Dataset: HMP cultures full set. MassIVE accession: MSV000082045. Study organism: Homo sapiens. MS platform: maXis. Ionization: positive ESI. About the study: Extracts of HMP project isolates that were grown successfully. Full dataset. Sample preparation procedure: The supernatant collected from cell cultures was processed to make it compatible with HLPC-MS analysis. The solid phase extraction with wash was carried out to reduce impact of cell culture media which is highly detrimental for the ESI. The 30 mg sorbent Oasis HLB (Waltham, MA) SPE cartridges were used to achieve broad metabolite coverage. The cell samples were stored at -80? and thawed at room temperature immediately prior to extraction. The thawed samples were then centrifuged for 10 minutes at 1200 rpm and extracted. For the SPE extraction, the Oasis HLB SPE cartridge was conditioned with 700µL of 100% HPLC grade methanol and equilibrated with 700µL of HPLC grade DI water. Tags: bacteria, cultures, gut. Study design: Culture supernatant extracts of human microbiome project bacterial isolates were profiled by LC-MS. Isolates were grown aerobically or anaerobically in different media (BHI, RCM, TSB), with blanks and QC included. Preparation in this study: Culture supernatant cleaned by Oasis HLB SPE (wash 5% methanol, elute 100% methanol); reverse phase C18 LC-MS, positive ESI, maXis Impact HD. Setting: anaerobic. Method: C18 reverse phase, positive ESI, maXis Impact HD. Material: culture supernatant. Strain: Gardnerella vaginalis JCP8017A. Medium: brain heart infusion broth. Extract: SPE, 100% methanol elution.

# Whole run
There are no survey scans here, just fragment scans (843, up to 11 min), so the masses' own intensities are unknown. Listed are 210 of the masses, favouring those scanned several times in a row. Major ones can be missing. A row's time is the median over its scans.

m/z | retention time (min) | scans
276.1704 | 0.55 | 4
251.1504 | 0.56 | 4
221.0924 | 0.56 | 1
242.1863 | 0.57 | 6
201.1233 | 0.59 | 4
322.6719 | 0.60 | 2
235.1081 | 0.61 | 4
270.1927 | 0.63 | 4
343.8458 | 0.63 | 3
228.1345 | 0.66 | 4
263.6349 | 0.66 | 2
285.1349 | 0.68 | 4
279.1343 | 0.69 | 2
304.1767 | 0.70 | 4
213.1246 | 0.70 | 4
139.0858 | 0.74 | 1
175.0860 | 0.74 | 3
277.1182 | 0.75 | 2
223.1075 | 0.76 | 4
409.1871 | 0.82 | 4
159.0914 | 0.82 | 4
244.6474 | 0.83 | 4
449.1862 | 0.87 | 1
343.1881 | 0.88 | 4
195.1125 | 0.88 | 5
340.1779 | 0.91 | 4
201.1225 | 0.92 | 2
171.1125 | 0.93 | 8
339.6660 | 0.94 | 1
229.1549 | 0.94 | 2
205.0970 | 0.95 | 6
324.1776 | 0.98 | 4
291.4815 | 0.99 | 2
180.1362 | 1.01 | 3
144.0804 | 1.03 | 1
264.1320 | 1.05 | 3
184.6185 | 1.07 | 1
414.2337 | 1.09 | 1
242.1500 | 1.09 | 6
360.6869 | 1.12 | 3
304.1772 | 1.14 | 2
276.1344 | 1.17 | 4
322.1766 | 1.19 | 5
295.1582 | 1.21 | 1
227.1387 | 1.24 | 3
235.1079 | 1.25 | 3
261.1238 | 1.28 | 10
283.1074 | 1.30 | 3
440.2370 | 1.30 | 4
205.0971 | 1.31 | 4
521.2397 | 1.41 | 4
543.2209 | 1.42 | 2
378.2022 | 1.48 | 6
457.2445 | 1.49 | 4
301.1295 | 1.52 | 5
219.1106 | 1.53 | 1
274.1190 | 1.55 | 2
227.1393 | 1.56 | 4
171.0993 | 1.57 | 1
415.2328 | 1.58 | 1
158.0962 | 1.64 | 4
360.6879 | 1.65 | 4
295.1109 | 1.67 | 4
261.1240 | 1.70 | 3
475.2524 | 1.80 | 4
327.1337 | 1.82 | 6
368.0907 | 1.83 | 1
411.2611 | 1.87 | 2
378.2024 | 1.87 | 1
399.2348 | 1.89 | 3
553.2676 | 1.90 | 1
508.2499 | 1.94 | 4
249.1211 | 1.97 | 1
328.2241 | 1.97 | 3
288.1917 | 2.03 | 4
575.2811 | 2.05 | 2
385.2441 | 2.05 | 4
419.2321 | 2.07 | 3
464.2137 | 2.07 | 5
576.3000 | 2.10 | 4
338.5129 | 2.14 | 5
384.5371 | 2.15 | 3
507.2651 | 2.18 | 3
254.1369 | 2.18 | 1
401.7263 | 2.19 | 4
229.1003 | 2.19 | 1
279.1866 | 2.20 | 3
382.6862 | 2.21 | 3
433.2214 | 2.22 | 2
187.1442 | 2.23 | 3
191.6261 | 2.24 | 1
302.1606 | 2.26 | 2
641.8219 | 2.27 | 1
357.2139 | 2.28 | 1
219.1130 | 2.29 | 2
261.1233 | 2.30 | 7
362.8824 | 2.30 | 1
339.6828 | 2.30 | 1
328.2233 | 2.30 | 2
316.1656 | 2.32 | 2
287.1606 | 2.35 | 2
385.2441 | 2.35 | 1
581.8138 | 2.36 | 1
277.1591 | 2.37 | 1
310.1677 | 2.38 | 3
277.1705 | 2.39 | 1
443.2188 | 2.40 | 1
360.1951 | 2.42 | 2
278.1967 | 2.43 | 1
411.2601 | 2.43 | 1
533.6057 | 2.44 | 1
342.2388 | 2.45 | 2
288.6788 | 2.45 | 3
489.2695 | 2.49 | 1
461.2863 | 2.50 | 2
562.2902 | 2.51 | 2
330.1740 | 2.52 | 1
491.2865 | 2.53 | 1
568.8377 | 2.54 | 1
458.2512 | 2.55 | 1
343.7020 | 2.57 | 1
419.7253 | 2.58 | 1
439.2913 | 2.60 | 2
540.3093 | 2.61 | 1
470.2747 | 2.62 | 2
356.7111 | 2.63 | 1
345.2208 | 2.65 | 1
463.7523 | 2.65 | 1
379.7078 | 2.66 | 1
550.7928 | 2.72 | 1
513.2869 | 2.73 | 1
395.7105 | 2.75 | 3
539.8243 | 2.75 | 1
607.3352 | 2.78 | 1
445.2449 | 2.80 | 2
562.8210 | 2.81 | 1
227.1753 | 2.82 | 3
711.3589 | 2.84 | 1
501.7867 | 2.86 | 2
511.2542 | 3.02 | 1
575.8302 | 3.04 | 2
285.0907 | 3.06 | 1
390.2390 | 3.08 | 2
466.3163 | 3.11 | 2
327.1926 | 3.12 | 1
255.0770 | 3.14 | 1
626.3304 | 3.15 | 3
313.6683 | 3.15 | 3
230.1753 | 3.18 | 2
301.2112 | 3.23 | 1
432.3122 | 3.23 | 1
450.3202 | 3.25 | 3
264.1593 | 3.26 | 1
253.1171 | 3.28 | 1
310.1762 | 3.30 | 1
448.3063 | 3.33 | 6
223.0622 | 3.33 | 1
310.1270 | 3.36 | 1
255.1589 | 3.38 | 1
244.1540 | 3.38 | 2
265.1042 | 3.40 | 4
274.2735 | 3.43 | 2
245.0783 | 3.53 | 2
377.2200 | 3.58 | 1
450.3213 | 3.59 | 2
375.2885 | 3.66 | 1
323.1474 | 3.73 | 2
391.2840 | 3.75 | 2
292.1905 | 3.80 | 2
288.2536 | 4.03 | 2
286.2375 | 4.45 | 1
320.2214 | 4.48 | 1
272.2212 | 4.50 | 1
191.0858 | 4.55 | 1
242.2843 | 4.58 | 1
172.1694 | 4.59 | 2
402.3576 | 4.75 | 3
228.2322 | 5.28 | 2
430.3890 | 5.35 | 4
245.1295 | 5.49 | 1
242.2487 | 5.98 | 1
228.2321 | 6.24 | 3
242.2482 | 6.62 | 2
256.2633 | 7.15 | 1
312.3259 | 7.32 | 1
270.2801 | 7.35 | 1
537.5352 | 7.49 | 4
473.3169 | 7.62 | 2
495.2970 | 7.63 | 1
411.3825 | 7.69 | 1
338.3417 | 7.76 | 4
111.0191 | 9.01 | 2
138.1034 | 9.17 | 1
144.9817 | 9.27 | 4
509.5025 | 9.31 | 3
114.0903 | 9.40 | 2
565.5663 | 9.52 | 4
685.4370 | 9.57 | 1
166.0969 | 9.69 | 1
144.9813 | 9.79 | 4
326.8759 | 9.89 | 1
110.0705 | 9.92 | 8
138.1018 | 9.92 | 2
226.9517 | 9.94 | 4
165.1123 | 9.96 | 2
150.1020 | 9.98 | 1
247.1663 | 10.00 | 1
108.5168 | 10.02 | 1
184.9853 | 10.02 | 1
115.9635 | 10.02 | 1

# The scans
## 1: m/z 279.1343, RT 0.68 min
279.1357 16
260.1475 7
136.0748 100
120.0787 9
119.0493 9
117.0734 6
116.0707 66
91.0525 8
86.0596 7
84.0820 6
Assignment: Level 3: C14H18N2O4 | [M+H]+ | tyrosyl-proline or isomer | NC(Cc1ccc(O)cc1)C(=O)N1CCCC1C(=O)O. Compound class: Organic acids and derivatives > Carboxylic acids and derivatives.
Fragment ions:
279.1357 C14H19N2O4+ precursor
136.0748 C8H10NO+
119.0493 C8H7O+
116.0707 C5H10NO2+

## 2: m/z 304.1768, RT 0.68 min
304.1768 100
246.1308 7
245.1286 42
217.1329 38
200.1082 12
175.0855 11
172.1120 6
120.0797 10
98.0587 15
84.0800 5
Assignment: Likely N=C(N)NCCCC1NC(=O)C(Cc2ccccc2)NC1=O or a close isomer (C15H21N5O2, [M+H]+). Confidence 0.76. Likely class: Carboxylic acids and derivatives.
Fragment ions:
304.1768 C15H22N5O2+ precursor
245.1286 C14H17N2O2+ loss of CH5N3
217.1329 C13H17N2O+ loss of C2H5N3O
175.0855 C10H11N2O+
172.1120 C12H14N+
84.0800 C5H10N+

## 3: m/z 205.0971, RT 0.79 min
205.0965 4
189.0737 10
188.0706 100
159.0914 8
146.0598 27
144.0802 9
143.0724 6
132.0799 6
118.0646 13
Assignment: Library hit: Tryptophan; C11H12N2O2; [M+H]+; NC(Cc1c[nH]c2ccccc12)C(=O)O. Alternative with the same formula: O=C(O)CNCc1c[nH]c2ccccc12. (Organoheterocyclic compounds / Indoles and derivatives).
Fragment ions:
205.0965 C11H13N2O2+ precursor
188.0706 C11H10NO2+ loss of NH3
159.0914 C10H11N2+ loss of CH2O2
146.0598 C9H8NO+ loss of C2H5NO
144.0802 C10H10N+ loss of CH3NO2
132.0799 C9H10N+ loss of C2H3NO2
118.0646 C8H8N+ loss of C3H5NO2

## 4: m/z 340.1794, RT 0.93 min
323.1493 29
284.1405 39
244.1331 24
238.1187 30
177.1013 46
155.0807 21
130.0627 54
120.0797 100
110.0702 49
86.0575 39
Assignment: [M+H]+ of C18H21N5O2; a weak lead is Alogliptin, Cn1c(=O)cc(N2CCCC(N)C2)n(Cc2ccccc2C#N)c1=O or something close to it. This scan alone may not settle the call. Confidence 0.63.
Structure candidates for C18H21N5O2 [M+H]+, most likely first:
36% Alogliptin, Cn1c(=O)cc(N2CCCC(N)C2)n(Cc2ccccc2C#N)c1=O
64% something else
Fragment ions:
323.1493 C18H19N4O2+ loss of NH3
284.1405 C16H18N3O2+ loss of C2H4N2
244.1331 C15H18NO2+ loss of C3H4N4
177.1013 C10H13N2O+
155.0807 C7H11N2O2+
110.0702 C5H8N3+

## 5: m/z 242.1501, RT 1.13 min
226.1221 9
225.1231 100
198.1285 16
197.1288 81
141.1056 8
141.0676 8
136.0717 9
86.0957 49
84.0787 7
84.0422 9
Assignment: [M+H]+ of C11H19N3O3; a weak lead is CC(C)CC1NC(=O)C(CCC(N)=O)NC1=O or something close to it. Confidence 0.66. Likely class: Carboxylic acids and derivatives.
Fragment ions:
225.1231 C11H17N2O3+ loss of NH3
197.1288 C10H17N2O2+ loss of CH3NO
136.0717 C3H10N3O3+
86.0957 C5H12N+

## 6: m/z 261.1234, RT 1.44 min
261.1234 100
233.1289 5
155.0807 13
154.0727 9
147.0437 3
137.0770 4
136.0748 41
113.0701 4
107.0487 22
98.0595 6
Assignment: Tentative: cyclo(tyrosyl-prolyl) (C14H16N2O3, [M+H]+), O=C1C(Cc2ccc(O)cc2)N=C(O)C2CCCN12, or a close isomer. Compound class: Organic acids and derivatives > Carboxylic acids and derivatives.
Fragment ions:
261.1234 C14H17N2O3+ precursor
233.1289 C13H17N2O2+ loss of CO
155.0807 C7H11N2O2+
154.0727 C7H10N2O2+•
147.0437 C9H7O2+
136.0748 C8H10NO+
113.0701 C5H9N2O+
107.0487 C7H7O+
98.0595 C5H8NO+

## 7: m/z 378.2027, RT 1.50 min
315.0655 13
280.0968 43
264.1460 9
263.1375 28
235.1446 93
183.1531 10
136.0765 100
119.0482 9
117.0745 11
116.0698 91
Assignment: Likely Tyr-Val-Pro, CC(C)C(NC(=O)C(N)Cc1ccc(O)cc1)C(=O)N1CCCC1C(=O)O or a close isomer (C19H27N3O5, [M+H]+). Confidence 0.74. Likely class: Carboxylic acids and derivatives.
Fragment ions:
263.1375 C14H19N2O3+
235.1446 C13H19N2O2+
136.0765 C8H10NO+
119.0482 C8H7O+
116.0698 C5H10NO2+

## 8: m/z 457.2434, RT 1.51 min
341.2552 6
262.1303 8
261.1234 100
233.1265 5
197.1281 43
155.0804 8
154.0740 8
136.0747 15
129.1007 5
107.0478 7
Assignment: [M+H]+ of C24H32N4O5; a weak lead is Mabetailiamide, CC(C)C1NC(=O)C2CCCN2C(=O)C(Cc2ccc(O)cc2)NC(=O)C2CCCN2C1=O or something close to it. Confidence 0.58. Likely class: Carboxylic acids and derivatives.
Fragment ions:
341.2552 C22H33N2O+
261.1234 C14H17N2O3+
233.1265 C13H17N2O2+
197.1281 C10H17N2O2+
155.0804 C7H11N2O2+
136.0747 C8H10NO+
129.1007 C6H13N2O+

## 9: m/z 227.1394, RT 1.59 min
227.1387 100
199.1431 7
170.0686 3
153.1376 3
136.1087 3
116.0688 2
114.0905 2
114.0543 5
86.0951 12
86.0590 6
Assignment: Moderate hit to cyclo(L-Leu-L-4-Hyp), CC(C)CC1NC(=O)C2CC(O)CN2C1=O; C11H18N2O3 as [M+H]+. The formula is firmer than the structure. (Organic acids and derivatives / Carboxylic acids and derivatives).
Fragment ions:
227.1387 C11H19N2O3+ precursor
199.1431 C10H19N2O2+ loss of CO
153.1376 C9H17N2+ loss of C2H2O3
114.0905 C6H12NO+
114.0543 C5H8NO2+
86.0951 C5H12N+
86.0590 C4H8NO+

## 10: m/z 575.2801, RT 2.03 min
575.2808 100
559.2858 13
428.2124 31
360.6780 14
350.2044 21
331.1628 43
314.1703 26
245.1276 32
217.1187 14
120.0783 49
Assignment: [M+H]+ of C27H38N6O8; a weak lead is NC(=O)CCC(NC(=O)C1CCCN1C(=O)C1CCCN1C(=O)C(N)Cc1ccccc1)C(=O)NC(CO)C(=O)O or something close to it. Confidence 0.67. Likely class: Polypeptides. This scan alone may not settle the call.
Fragment ions:
575.2808 C27H39N6O8+ precursor
428.2124 C18H30N5O7+
314.1703 C14H24N3O5+
245.1276 C14H17N2O2+

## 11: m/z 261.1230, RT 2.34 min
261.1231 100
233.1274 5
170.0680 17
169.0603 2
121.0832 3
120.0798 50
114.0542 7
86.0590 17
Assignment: Tentative: cyclo(Phe-4-Hyp) (C14H16N2O3, [M+H]+), O=C1NC(Cc2ccccc2)C(=O)N2CC(O)CC12, or a close isomer. Belongs to Organic acids and derivatives > Carboxylic acids and derivatives.
Fragment ions:
261.1231 C14H17N2O3+ precursor
233.1274 C13H17N2O2+ loss of CO
170.0680 C7H10N2O3+•
114.0542 C5H8NO2+

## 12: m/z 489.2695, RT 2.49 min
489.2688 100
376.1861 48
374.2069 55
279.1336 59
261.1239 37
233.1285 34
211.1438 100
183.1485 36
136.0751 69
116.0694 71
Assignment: [M+H]+ of C25H36N4O6; a weak lead is CC(C)CC(N)C(=O)N1CCCC1C(=O)NC(Cc1ccc(O)cc1)C(=O)N1CCCC1C(=O)O or something close to it. Confidence 0.52. Likely class: Polypeptides.
Structure candidates for C25H36N4O6 [M+H]+, most likely first:
21% CC(C)CC(N)C(=O)N1CCCC1C(=O)NC(Cc1ccc(O)cc1)C(=O)N1CCCC1C(=O)O
4% CCC(C)C(N)C(=O)N1CCCC1C(=O)NC(Cc1ccc(O)cc1)C(=O)N1CCCC1C(=O)O (in silico)
75% something else
Fragment ions:
489.2688 C25H37N4O6+ precursor
376.1861 C19H26N3O5+
374.2069 C20H28N3O4+
279.1336 C14H19N2O4+
261.1239 C14H17N2O3+
233.1285 C13H17N2O2+
211.1438 C11H19N2O2+
183.1485 C10H19N2O+
136.0751 C8H10NO+
116.0694 C5H10NO2+

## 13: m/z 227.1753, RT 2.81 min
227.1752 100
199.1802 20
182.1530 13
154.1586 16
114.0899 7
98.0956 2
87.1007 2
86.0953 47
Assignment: [M+H]+ of C12H22N2O2; a weak lead is Cyclo(L-leucyl-leucyl), CC(C)CC1NC(=O)C(CC(C)C)NC1=O or something close to it. Confidence 0.51. Likely class: Carboxylic acids and derivatives.
Fragment ions:
227.1752 C12H23N2O2+ precursor
199.1802 C11H23N2O+ loss of CO
182.1530 C11H20NO+ loss of CH3NO
154.1586 C10H20N+ loss of C2H3NO2
114.0899 C6H12NO+
98.0956 C6H12N+
86.0953 C5H12N+

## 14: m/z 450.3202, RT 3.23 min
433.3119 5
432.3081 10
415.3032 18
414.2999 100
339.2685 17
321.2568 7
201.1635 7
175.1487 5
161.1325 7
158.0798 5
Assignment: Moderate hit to Glycoursodeoxycholic acid, CC(CCC(=O)NCC(=O)O)C1CCC2C3C(O)CC4CC(O)CCC4(C)C3CCC12C; C26H43NO5 as [M+H]+. The formula is firmer than the structure. Alternative with the same formula: glycodeoxycholic acid (CC(CCC(=O)NCC(=O)O)C1CCC2C3CCC4CC(O)CCC4(C)C3CC(O)C12C). (Lipids and lipid-like molecules / Steroids and steroid derivatives).
Fragment ions:
432.3081 C26H42NO4+ loss of H2O
414.2999 C26H40NO3+ loss of 2 H2O
339.2685 C24H35O+
321.2568 C24H33+
201.1635 C15H21+
175.1487 C13H19+
161.1325 C12H17+
158.0798 C7H12NO3+

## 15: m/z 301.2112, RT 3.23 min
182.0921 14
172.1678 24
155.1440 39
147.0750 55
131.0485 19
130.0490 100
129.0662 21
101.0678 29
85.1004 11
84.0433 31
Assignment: Tentatively Gln-C10:0, CCCCCCCCCC(=O)NC(CCC(N)=O)C(=O)O (C15H28N2O4, [M+H]+). Confidence 0.57. Likely class: Carboxylic acids and derivatives.
Structure candidates for C15H28N2O4 [M+H]+, most likely first:
57% Gln-C10:0, CCCCCCCCCC(=O)NC(CCC(N)=O)C(=O)O
4% 2-amino-5-(decanoylamino)-5-oxopentanoic acid, CCCCCCCCCC(=O)NC(=O)CCC(N)C(=O)O
39% something else
Fragment ions:
182.0921 C10H14O3+•
172.1678 C10H22NO+
147.0750 C5H11N2O3+
131.0485 C9H7O+
130.0490 C5H8NO3+
129.0662 C5H9N2O2+
85.1004 C6H13+
84.0433 C4H6NO+

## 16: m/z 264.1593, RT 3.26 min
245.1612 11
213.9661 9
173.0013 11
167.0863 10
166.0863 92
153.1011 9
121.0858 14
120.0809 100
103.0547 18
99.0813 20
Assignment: Tentatively Phe-C6:0, CCCCCC(=O)NC(Cc1ccccc1)C(=O)O (C15H21NO3, [M+H]+). Confidence 0.63. Likely class: Carboxylic acids and derivatives.
Structure candidates for C15H21NO3 [M+H]+, most likely first:
63% Phe-C6:0, CCCCCC(=O)NC(Cc1ccccc1)C(=O)O
7% 2-(4-methylpentanoylamino)-3-phenylpropanoic acid, CC(C)CCC(=O)NC(Cc1ccccc1)C(=O)O
30% something else
Fragment ions:
167.0863 C13H11+
166.0863 C9H12NO2+ loss of C6H10O
103.0547 C8H7+
99.0813 C6H11O+

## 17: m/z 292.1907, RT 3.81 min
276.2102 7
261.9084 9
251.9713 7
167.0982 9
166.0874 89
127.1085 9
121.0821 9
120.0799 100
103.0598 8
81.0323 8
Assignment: Likely Phe-C8:0, CCCCCCCC(=O)NC(Cc1ccccc1)C(=O)O or a close isomer (C17H25NO3, [M+H]+). This scan alone may not settle the call. Confidence 0.70.
Structure candidates for C17H25NO3 [M+H]+, most likely first:
38% Phe-C8:0, CCCCCCCC(=O)NC(Cc1ccccc1)C(=O)O
62% something else
Fragment ions:
81.0323 C5H5O+

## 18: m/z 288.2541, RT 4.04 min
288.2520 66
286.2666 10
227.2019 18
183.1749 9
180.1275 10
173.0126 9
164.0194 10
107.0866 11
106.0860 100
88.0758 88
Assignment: [M+H]+ of C16H33NO3; a weak lead is Lauryl diethanolamide, CCCCCCCCCCCC(=O)N(CCO)CCO or something close to it. Confidence 0.57.
Fragment ions:
288.2520 C16H34NO3+ precursor
183.1749 C12H23O+
106.0860 C4H12NO2+
88.0758 C4H10NO+

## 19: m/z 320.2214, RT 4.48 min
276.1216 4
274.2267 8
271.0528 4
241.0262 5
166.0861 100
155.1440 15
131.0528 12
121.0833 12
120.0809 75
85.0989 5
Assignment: [M+H]+ of C19H29NO3; a weak lead is Phe-C10:0, CCCCCCCCCC(=O)NC(Cc1ccccc1)C(=O)O or something close to it. Confidence 0.69. Likely class: Carboxylic acids and derivatives. This scan alone may not settle the call.
Structure candidates for C19H29NO3 [M+H]+, most likely first:
39% Phe-C10:0, CCCCCCCCCC(=O)NC(Cc1ccccc1)C(=O)O
14% 2-(3,7-dimethyloctanoylamino)-3-phenylpropanoic acid, CC(C)CCCC(C)CC(=O)NC(Cc1ccccc1)C(=O)O
47% something else
Fragment ions:
166.0861 C9H12NO2+

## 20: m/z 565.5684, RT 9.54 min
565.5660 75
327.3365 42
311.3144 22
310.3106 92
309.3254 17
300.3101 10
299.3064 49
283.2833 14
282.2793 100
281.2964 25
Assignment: Likely N-[2-(hexadecanoylamino)ethyl]octadecanamide, CCCCCCCCCCCCCCCCCC(=O)NCCNC(=O)CCCCCCCCCCCCCCC or a close isomer (C36H72N2O2, [M+H]+). Confidence 0.73. Likely class: Fatty Acyls.
Fragment ions:
565.5660 C36H73N2O2+ precursor
327.3365 C20H43N2O+
310.3106 C20H40NO+
309.3254 C20H41N2+
299.3064 C18H39N2O+
282.2793 C18H36NO+
281.2964 C18H37N2+

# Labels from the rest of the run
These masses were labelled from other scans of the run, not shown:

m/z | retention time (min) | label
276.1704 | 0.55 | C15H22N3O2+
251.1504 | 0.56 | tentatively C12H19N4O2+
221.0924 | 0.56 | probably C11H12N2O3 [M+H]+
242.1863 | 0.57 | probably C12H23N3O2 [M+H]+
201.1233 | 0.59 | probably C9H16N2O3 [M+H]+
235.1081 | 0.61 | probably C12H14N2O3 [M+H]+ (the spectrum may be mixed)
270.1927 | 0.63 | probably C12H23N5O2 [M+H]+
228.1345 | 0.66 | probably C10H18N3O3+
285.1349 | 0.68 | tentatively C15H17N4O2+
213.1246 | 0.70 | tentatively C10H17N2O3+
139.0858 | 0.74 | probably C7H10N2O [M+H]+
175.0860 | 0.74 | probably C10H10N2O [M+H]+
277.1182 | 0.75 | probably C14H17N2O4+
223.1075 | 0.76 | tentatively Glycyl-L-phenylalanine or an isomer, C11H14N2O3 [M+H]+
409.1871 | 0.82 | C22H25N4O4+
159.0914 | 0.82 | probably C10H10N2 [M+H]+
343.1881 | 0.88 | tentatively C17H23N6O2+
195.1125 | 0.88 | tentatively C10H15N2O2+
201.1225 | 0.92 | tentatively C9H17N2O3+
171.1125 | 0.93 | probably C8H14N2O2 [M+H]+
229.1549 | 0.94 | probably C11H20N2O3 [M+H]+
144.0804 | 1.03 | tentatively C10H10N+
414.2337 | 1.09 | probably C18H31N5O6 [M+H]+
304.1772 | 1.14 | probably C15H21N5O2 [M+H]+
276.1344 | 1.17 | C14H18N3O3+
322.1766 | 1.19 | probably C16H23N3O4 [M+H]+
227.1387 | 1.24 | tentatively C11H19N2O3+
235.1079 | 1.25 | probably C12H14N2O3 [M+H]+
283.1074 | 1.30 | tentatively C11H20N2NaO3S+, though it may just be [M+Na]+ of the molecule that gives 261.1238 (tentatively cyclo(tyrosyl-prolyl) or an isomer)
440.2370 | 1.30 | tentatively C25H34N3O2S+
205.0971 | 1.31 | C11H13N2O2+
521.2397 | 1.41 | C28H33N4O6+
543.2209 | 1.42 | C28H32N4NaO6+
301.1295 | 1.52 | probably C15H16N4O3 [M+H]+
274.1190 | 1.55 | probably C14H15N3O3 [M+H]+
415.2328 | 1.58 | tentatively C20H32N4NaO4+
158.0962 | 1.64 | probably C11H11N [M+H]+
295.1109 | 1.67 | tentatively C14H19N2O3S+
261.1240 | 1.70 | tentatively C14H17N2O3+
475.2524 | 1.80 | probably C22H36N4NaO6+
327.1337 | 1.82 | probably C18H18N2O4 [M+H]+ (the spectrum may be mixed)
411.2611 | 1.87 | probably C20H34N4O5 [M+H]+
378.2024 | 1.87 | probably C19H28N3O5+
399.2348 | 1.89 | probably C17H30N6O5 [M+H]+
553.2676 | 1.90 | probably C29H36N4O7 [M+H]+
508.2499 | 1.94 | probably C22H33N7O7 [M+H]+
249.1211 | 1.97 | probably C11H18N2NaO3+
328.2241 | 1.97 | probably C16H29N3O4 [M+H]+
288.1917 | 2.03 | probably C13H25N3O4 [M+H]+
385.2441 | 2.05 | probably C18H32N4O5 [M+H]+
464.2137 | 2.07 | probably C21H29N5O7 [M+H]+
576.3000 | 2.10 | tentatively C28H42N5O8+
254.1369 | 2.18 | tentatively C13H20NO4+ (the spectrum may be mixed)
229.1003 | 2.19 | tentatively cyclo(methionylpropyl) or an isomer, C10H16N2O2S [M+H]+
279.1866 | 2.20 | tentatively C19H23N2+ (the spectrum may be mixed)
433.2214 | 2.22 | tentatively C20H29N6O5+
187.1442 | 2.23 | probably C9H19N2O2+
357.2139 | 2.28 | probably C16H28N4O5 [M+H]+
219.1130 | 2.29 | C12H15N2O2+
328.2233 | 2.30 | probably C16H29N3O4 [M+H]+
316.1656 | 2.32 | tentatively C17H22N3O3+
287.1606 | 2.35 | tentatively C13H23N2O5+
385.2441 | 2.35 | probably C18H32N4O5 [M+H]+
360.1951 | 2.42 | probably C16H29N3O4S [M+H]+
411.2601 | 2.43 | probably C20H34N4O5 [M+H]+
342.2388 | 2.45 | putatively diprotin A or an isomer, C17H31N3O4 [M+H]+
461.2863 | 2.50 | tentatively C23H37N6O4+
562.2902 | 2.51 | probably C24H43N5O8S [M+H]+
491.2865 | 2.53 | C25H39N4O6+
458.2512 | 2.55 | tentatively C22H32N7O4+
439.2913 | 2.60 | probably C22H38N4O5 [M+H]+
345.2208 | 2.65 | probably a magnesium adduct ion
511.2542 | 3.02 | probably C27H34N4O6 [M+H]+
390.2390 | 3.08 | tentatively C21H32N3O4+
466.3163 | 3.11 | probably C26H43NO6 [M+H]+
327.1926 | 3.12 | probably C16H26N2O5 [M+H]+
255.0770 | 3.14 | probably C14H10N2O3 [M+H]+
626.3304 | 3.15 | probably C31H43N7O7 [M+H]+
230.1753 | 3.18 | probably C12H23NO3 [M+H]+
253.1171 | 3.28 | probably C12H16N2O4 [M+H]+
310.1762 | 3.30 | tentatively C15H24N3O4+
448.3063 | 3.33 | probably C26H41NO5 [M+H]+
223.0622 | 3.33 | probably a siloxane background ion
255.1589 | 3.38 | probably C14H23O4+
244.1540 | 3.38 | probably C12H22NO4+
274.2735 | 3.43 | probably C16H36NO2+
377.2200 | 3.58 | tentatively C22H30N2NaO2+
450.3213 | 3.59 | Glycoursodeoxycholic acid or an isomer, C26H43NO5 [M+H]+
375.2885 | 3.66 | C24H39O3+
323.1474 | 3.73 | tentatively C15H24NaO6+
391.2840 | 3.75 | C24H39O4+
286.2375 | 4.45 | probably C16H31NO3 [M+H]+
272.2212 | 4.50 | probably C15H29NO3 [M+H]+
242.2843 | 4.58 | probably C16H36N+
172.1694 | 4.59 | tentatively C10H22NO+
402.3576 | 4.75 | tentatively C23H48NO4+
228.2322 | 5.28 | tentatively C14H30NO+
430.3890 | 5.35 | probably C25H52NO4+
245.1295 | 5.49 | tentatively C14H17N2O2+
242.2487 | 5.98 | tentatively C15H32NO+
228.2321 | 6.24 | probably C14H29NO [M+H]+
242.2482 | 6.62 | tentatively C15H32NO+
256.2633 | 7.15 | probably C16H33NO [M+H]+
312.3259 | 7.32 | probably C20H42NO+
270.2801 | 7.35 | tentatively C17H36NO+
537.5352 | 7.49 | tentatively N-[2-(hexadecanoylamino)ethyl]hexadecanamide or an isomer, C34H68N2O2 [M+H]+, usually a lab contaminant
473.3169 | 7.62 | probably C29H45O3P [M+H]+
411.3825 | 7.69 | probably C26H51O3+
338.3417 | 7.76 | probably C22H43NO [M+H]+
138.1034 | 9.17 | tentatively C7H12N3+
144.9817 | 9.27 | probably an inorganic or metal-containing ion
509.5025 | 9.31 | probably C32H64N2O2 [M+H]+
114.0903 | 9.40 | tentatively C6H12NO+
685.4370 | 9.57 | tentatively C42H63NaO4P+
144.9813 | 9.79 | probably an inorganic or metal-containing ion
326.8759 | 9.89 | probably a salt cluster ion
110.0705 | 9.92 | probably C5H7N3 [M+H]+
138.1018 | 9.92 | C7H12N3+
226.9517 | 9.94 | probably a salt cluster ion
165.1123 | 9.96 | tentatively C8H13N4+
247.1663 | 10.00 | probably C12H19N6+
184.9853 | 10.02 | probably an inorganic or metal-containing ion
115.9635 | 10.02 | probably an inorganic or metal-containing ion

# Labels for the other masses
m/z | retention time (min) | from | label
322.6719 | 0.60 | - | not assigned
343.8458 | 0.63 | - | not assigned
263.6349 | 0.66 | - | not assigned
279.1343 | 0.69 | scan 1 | tentatively tyrosyl-proline or an isomer, C14H18N2O4 [M+H]+
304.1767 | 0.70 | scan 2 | likely N=C(N)NCCCC1NC(=O)C(Cc2ccccc2)NC1=O or an isomer, C15H21N5O2 [M+H]+
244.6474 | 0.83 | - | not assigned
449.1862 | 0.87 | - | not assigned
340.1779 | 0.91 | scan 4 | tentatively Alogliptin or an isomer, C18H21N5O2 [M+H]+
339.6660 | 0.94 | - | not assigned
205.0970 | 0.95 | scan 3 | putatively Tryptophan or an isomer, C11H12N2O2 [M+H]+
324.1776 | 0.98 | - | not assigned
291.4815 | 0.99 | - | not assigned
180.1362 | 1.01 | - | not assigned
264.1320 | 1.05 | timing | probably [M+Na]+ of the molecule that gives 242.1500 (tentatively CC(C)CC1NC(=O)C(CCC(N)=O)NC1=O or an isomer)
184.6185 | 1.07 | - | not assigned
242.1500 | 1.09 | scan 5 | tentatively CC(C)CC1NC(=O)C(CCC(N)=O)NC1=O or an isomer, C11H19N3O3 [M+H]+
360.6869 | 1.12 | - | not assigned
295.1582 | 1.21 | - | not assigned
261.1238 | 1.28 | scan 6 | tentatively cyclo(tyrosyl-prolyl) or an isomer, C14H16N2O3 [M+H]+
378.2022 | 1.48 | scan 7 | likely Tyr-Val-Pro or an isomer, C19H27N3O5 [M+H]+
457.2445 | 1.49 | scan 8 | tentatively Mabetailiamide or an isomer, C24H32N4O5 [M+H]+
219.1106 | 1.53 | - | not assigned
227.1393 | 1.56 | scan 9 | tentatively cyclo(L-Leu-L-4-Hyp) or an isomer, C11H18N2O3 [M+H]+
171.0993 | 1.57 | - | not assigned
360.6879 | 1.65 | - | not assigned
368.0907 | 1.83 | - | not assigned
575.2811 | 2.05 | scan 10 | tentatively NC(=O)CCC(NC(=O)C1CCCN1C(=O)C1CCCN1C(=O)C(N)Cc1ccccc1)C(=O)NC(CO)C(=O)O or an isomer, C27H38N6O8 [M+H]+
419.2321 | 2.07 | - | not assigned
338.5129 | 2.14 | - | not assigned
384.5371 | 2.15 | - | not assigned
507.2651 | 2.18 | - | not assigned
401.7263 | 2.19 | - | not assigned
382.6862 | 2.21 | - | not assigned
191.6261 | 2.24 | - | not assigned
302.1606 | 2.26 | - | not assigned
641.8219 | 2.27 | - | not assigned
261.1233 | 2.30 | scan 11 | tentatively cyclo(Phe-4-Hyp) or an isomer, C14H16N2O3 [M+H]+
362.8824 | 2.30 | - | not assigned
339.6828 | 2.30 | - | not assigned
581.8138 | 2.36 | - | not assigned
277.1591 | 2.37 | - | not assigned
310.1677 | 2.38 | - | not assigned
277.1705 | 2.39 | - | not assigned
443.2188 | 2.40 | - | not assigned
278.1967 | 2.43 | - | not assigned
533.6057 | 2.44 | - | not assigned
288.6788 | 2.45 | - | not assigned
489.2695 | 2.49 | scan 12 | tentatively CC(C)CC(N)C(=O)N1CCCC1C(=O)NC(Cc1ccc(O)cc1)C(=O)N1CCCC1C(=O)O or an isomer, C25H36N4O6 [M+H]+
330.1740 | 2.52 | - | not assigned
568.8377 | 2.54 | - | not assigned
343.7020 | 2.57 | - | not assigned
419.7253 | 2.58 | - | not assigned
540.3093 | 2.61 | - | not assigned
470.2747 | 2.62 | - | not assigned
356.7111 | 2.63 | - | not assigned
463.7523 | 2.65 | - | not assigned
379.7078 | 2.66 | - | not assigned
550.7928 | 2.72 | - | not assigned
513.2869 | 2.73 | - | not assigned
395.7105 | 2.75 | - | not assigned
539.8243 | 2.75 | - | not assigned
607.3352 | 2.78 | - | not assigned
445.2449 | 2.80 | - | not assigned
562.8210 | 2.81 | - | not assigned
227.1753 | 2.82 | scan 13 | tentatively Cyclo(L-leucyl-leucyl) or an isomer, C12H22N2O2 [M+H]+
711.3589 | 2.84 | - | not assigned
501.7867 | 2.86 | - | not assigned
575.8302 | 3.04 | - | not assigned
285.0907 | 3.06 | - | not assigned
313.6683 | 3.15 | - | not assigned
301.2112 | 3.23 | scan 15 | tentatively Gln-C10:0, C15H28N2O4 [M+H]+
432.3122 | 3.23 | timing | probably [M+H-H2O]+ of the molecule that gives 450.3202 (tentatively Glycoursodeoxycholic acid or an isomer)
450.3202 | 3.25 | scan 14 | tentatively Glycoursodeoxycholic acid or an isomer, C26H43NO5 [M+H]+
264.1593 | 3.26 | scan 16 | tentatively Phe-C6:0, C15H21NO3 [M+H]+
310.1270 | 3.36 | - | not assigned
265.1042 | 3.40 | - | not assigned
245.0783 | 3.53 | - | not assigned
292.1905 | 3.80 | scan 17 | likely Phe-C8:0 or an isomer, C17H25NO3 [M+H]+
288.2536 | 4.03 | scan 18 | tentatively Lauryl diethanolamide or an isomer, C16H33NO3 [M+H]+, usually a lab contaminant
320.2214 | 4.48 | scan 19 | tentatively Phe-C10:0 or an isomer, C19H29NO3 [M+H]+
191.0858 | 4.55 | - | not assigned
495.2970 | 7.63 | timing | probably [M+Na]+ of the molecule that gives 473.3169 (C29H45O3P)
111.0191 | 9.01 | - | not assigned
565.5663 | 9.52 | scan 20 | likely N-[2-(hexadecanoylamino)ethyl]octadecanamide or an isomer, C36H72N2O2 [M+H]+, usually a lab contaminant
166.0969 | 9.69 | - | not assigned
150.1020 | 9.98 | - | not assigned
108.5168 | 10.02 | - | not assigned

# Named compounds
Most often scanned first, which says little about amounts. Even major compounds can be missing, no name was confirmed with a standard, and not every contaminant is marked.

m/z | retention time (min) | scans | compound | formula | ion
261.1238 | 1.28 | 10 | tentatively cyclo(tyrosyl-prolyl) or an isomer | C14H16N2O3 | [M+H]+
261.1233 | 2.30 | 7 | tentatively cyclo(Phe-4-Hyp) or an isomer | C14H16N2O3 | [M+H]+
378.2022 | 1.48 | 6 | likely Tyr-Val-Pro or an isomer | C19H27N3O5 | [M+H]+
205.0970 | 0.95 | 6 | putatively Tryptophan or an isomer | C11H12N2O2 | [M+H]+
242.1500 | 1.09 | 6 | tentatively CC(C)CC1NC(=O)C(CCC(N)=O)NC1=O or an isomer | C11H19N3O3 | [M+H]+
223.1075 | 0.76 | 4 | tentatively Glycyl-L-phenylalanine or an isomer | C11H14N2O3 | [M+H]+
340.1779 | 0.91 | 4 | tentatively Alogliptin or an isomer | C18H21N5O2 | [M+H]+
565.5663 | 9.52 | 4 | likely N-[2-(hexadecanoylamino)ethyl]octadecanamide or an isomer, usually a lab contaminant | C36H72N2O2 | [M+H]+
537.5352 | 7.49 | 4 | tentatively N-[2-(hexadecanoylamino)ethyl]hexadecanamide or an isomer, usually a lab contaminant | C34H68N2O2 | [M+H]+
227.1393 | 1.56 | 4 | tentatively cyclo(L-Leu-L-4-Hyp) or an isomer | C11H18N2O3 | [M+H]+
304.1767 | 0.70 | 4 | likely N=C(N)NCCCC1NC(=O)C(Cc2ccccc2)NC1=O or an isomer | C15H21N5O2 | [M+H]+
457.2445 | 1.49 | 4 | tentatively Mabetailiamide or an isomer | C24H32N4O5 | [M+H]+
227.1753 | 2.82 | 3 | tentatively Cyclo(L-leucyl-leucyl) or an isomer | C12H22N2O2 | [M+H]+
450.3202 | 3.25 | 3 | tentatively Glycoursodeoxycholic acid or an isomer | C26H43NO5 | [M+H]+
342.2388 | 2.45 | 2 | putatively diprotin A or an isomer | C17H31N3O4 | [M+H]+
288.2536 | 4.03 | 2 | tentatively Lauryl diethanolamide or an isomer, usually a lab contaminant | C16H33NO3 | [M+H]+
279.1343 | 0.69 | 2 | tentatively tyrosyl-proline or an isomer | C14H18N2O4 | [M+H]+
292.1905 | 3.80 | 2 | likely Phe-C8:0 or an isomer | C17H25NO3 | [M+H]+
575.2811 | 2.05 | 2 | tentatively NC(=O)CCC(NC(=O)C1CCCN1C(=O)C1CCCN1C(=O)C(N)Cc1ccccc1)C(=O)NC(CO)C(=O)O or an isomer | C27H38N6O8 | [M+H]+
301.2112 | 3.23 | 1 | tentatively Gln-C10:0 | C15H28N2O4 | [M+H]+
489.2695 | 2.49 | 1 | tentatively CC(C)CC(N)C(=O)N1CCCC1C(=O)NC(Cc1ccc(O)cc1)C(=O)N1CCCC1C(=O)O or an isomer | C25H36N4O6 | [M+H]+
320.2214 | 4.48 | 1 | tentatively Phe-C10:0 or an isomer | C19H29NO3 | [M+H]+
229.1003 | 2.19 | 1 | tentatively cyclo(methionylpropyl) or an isomer | C10H16N2O2S | [M+H]+
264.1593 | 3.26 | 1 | tentatively Phe-C6:0 | C15H21NO3 | [M+H]+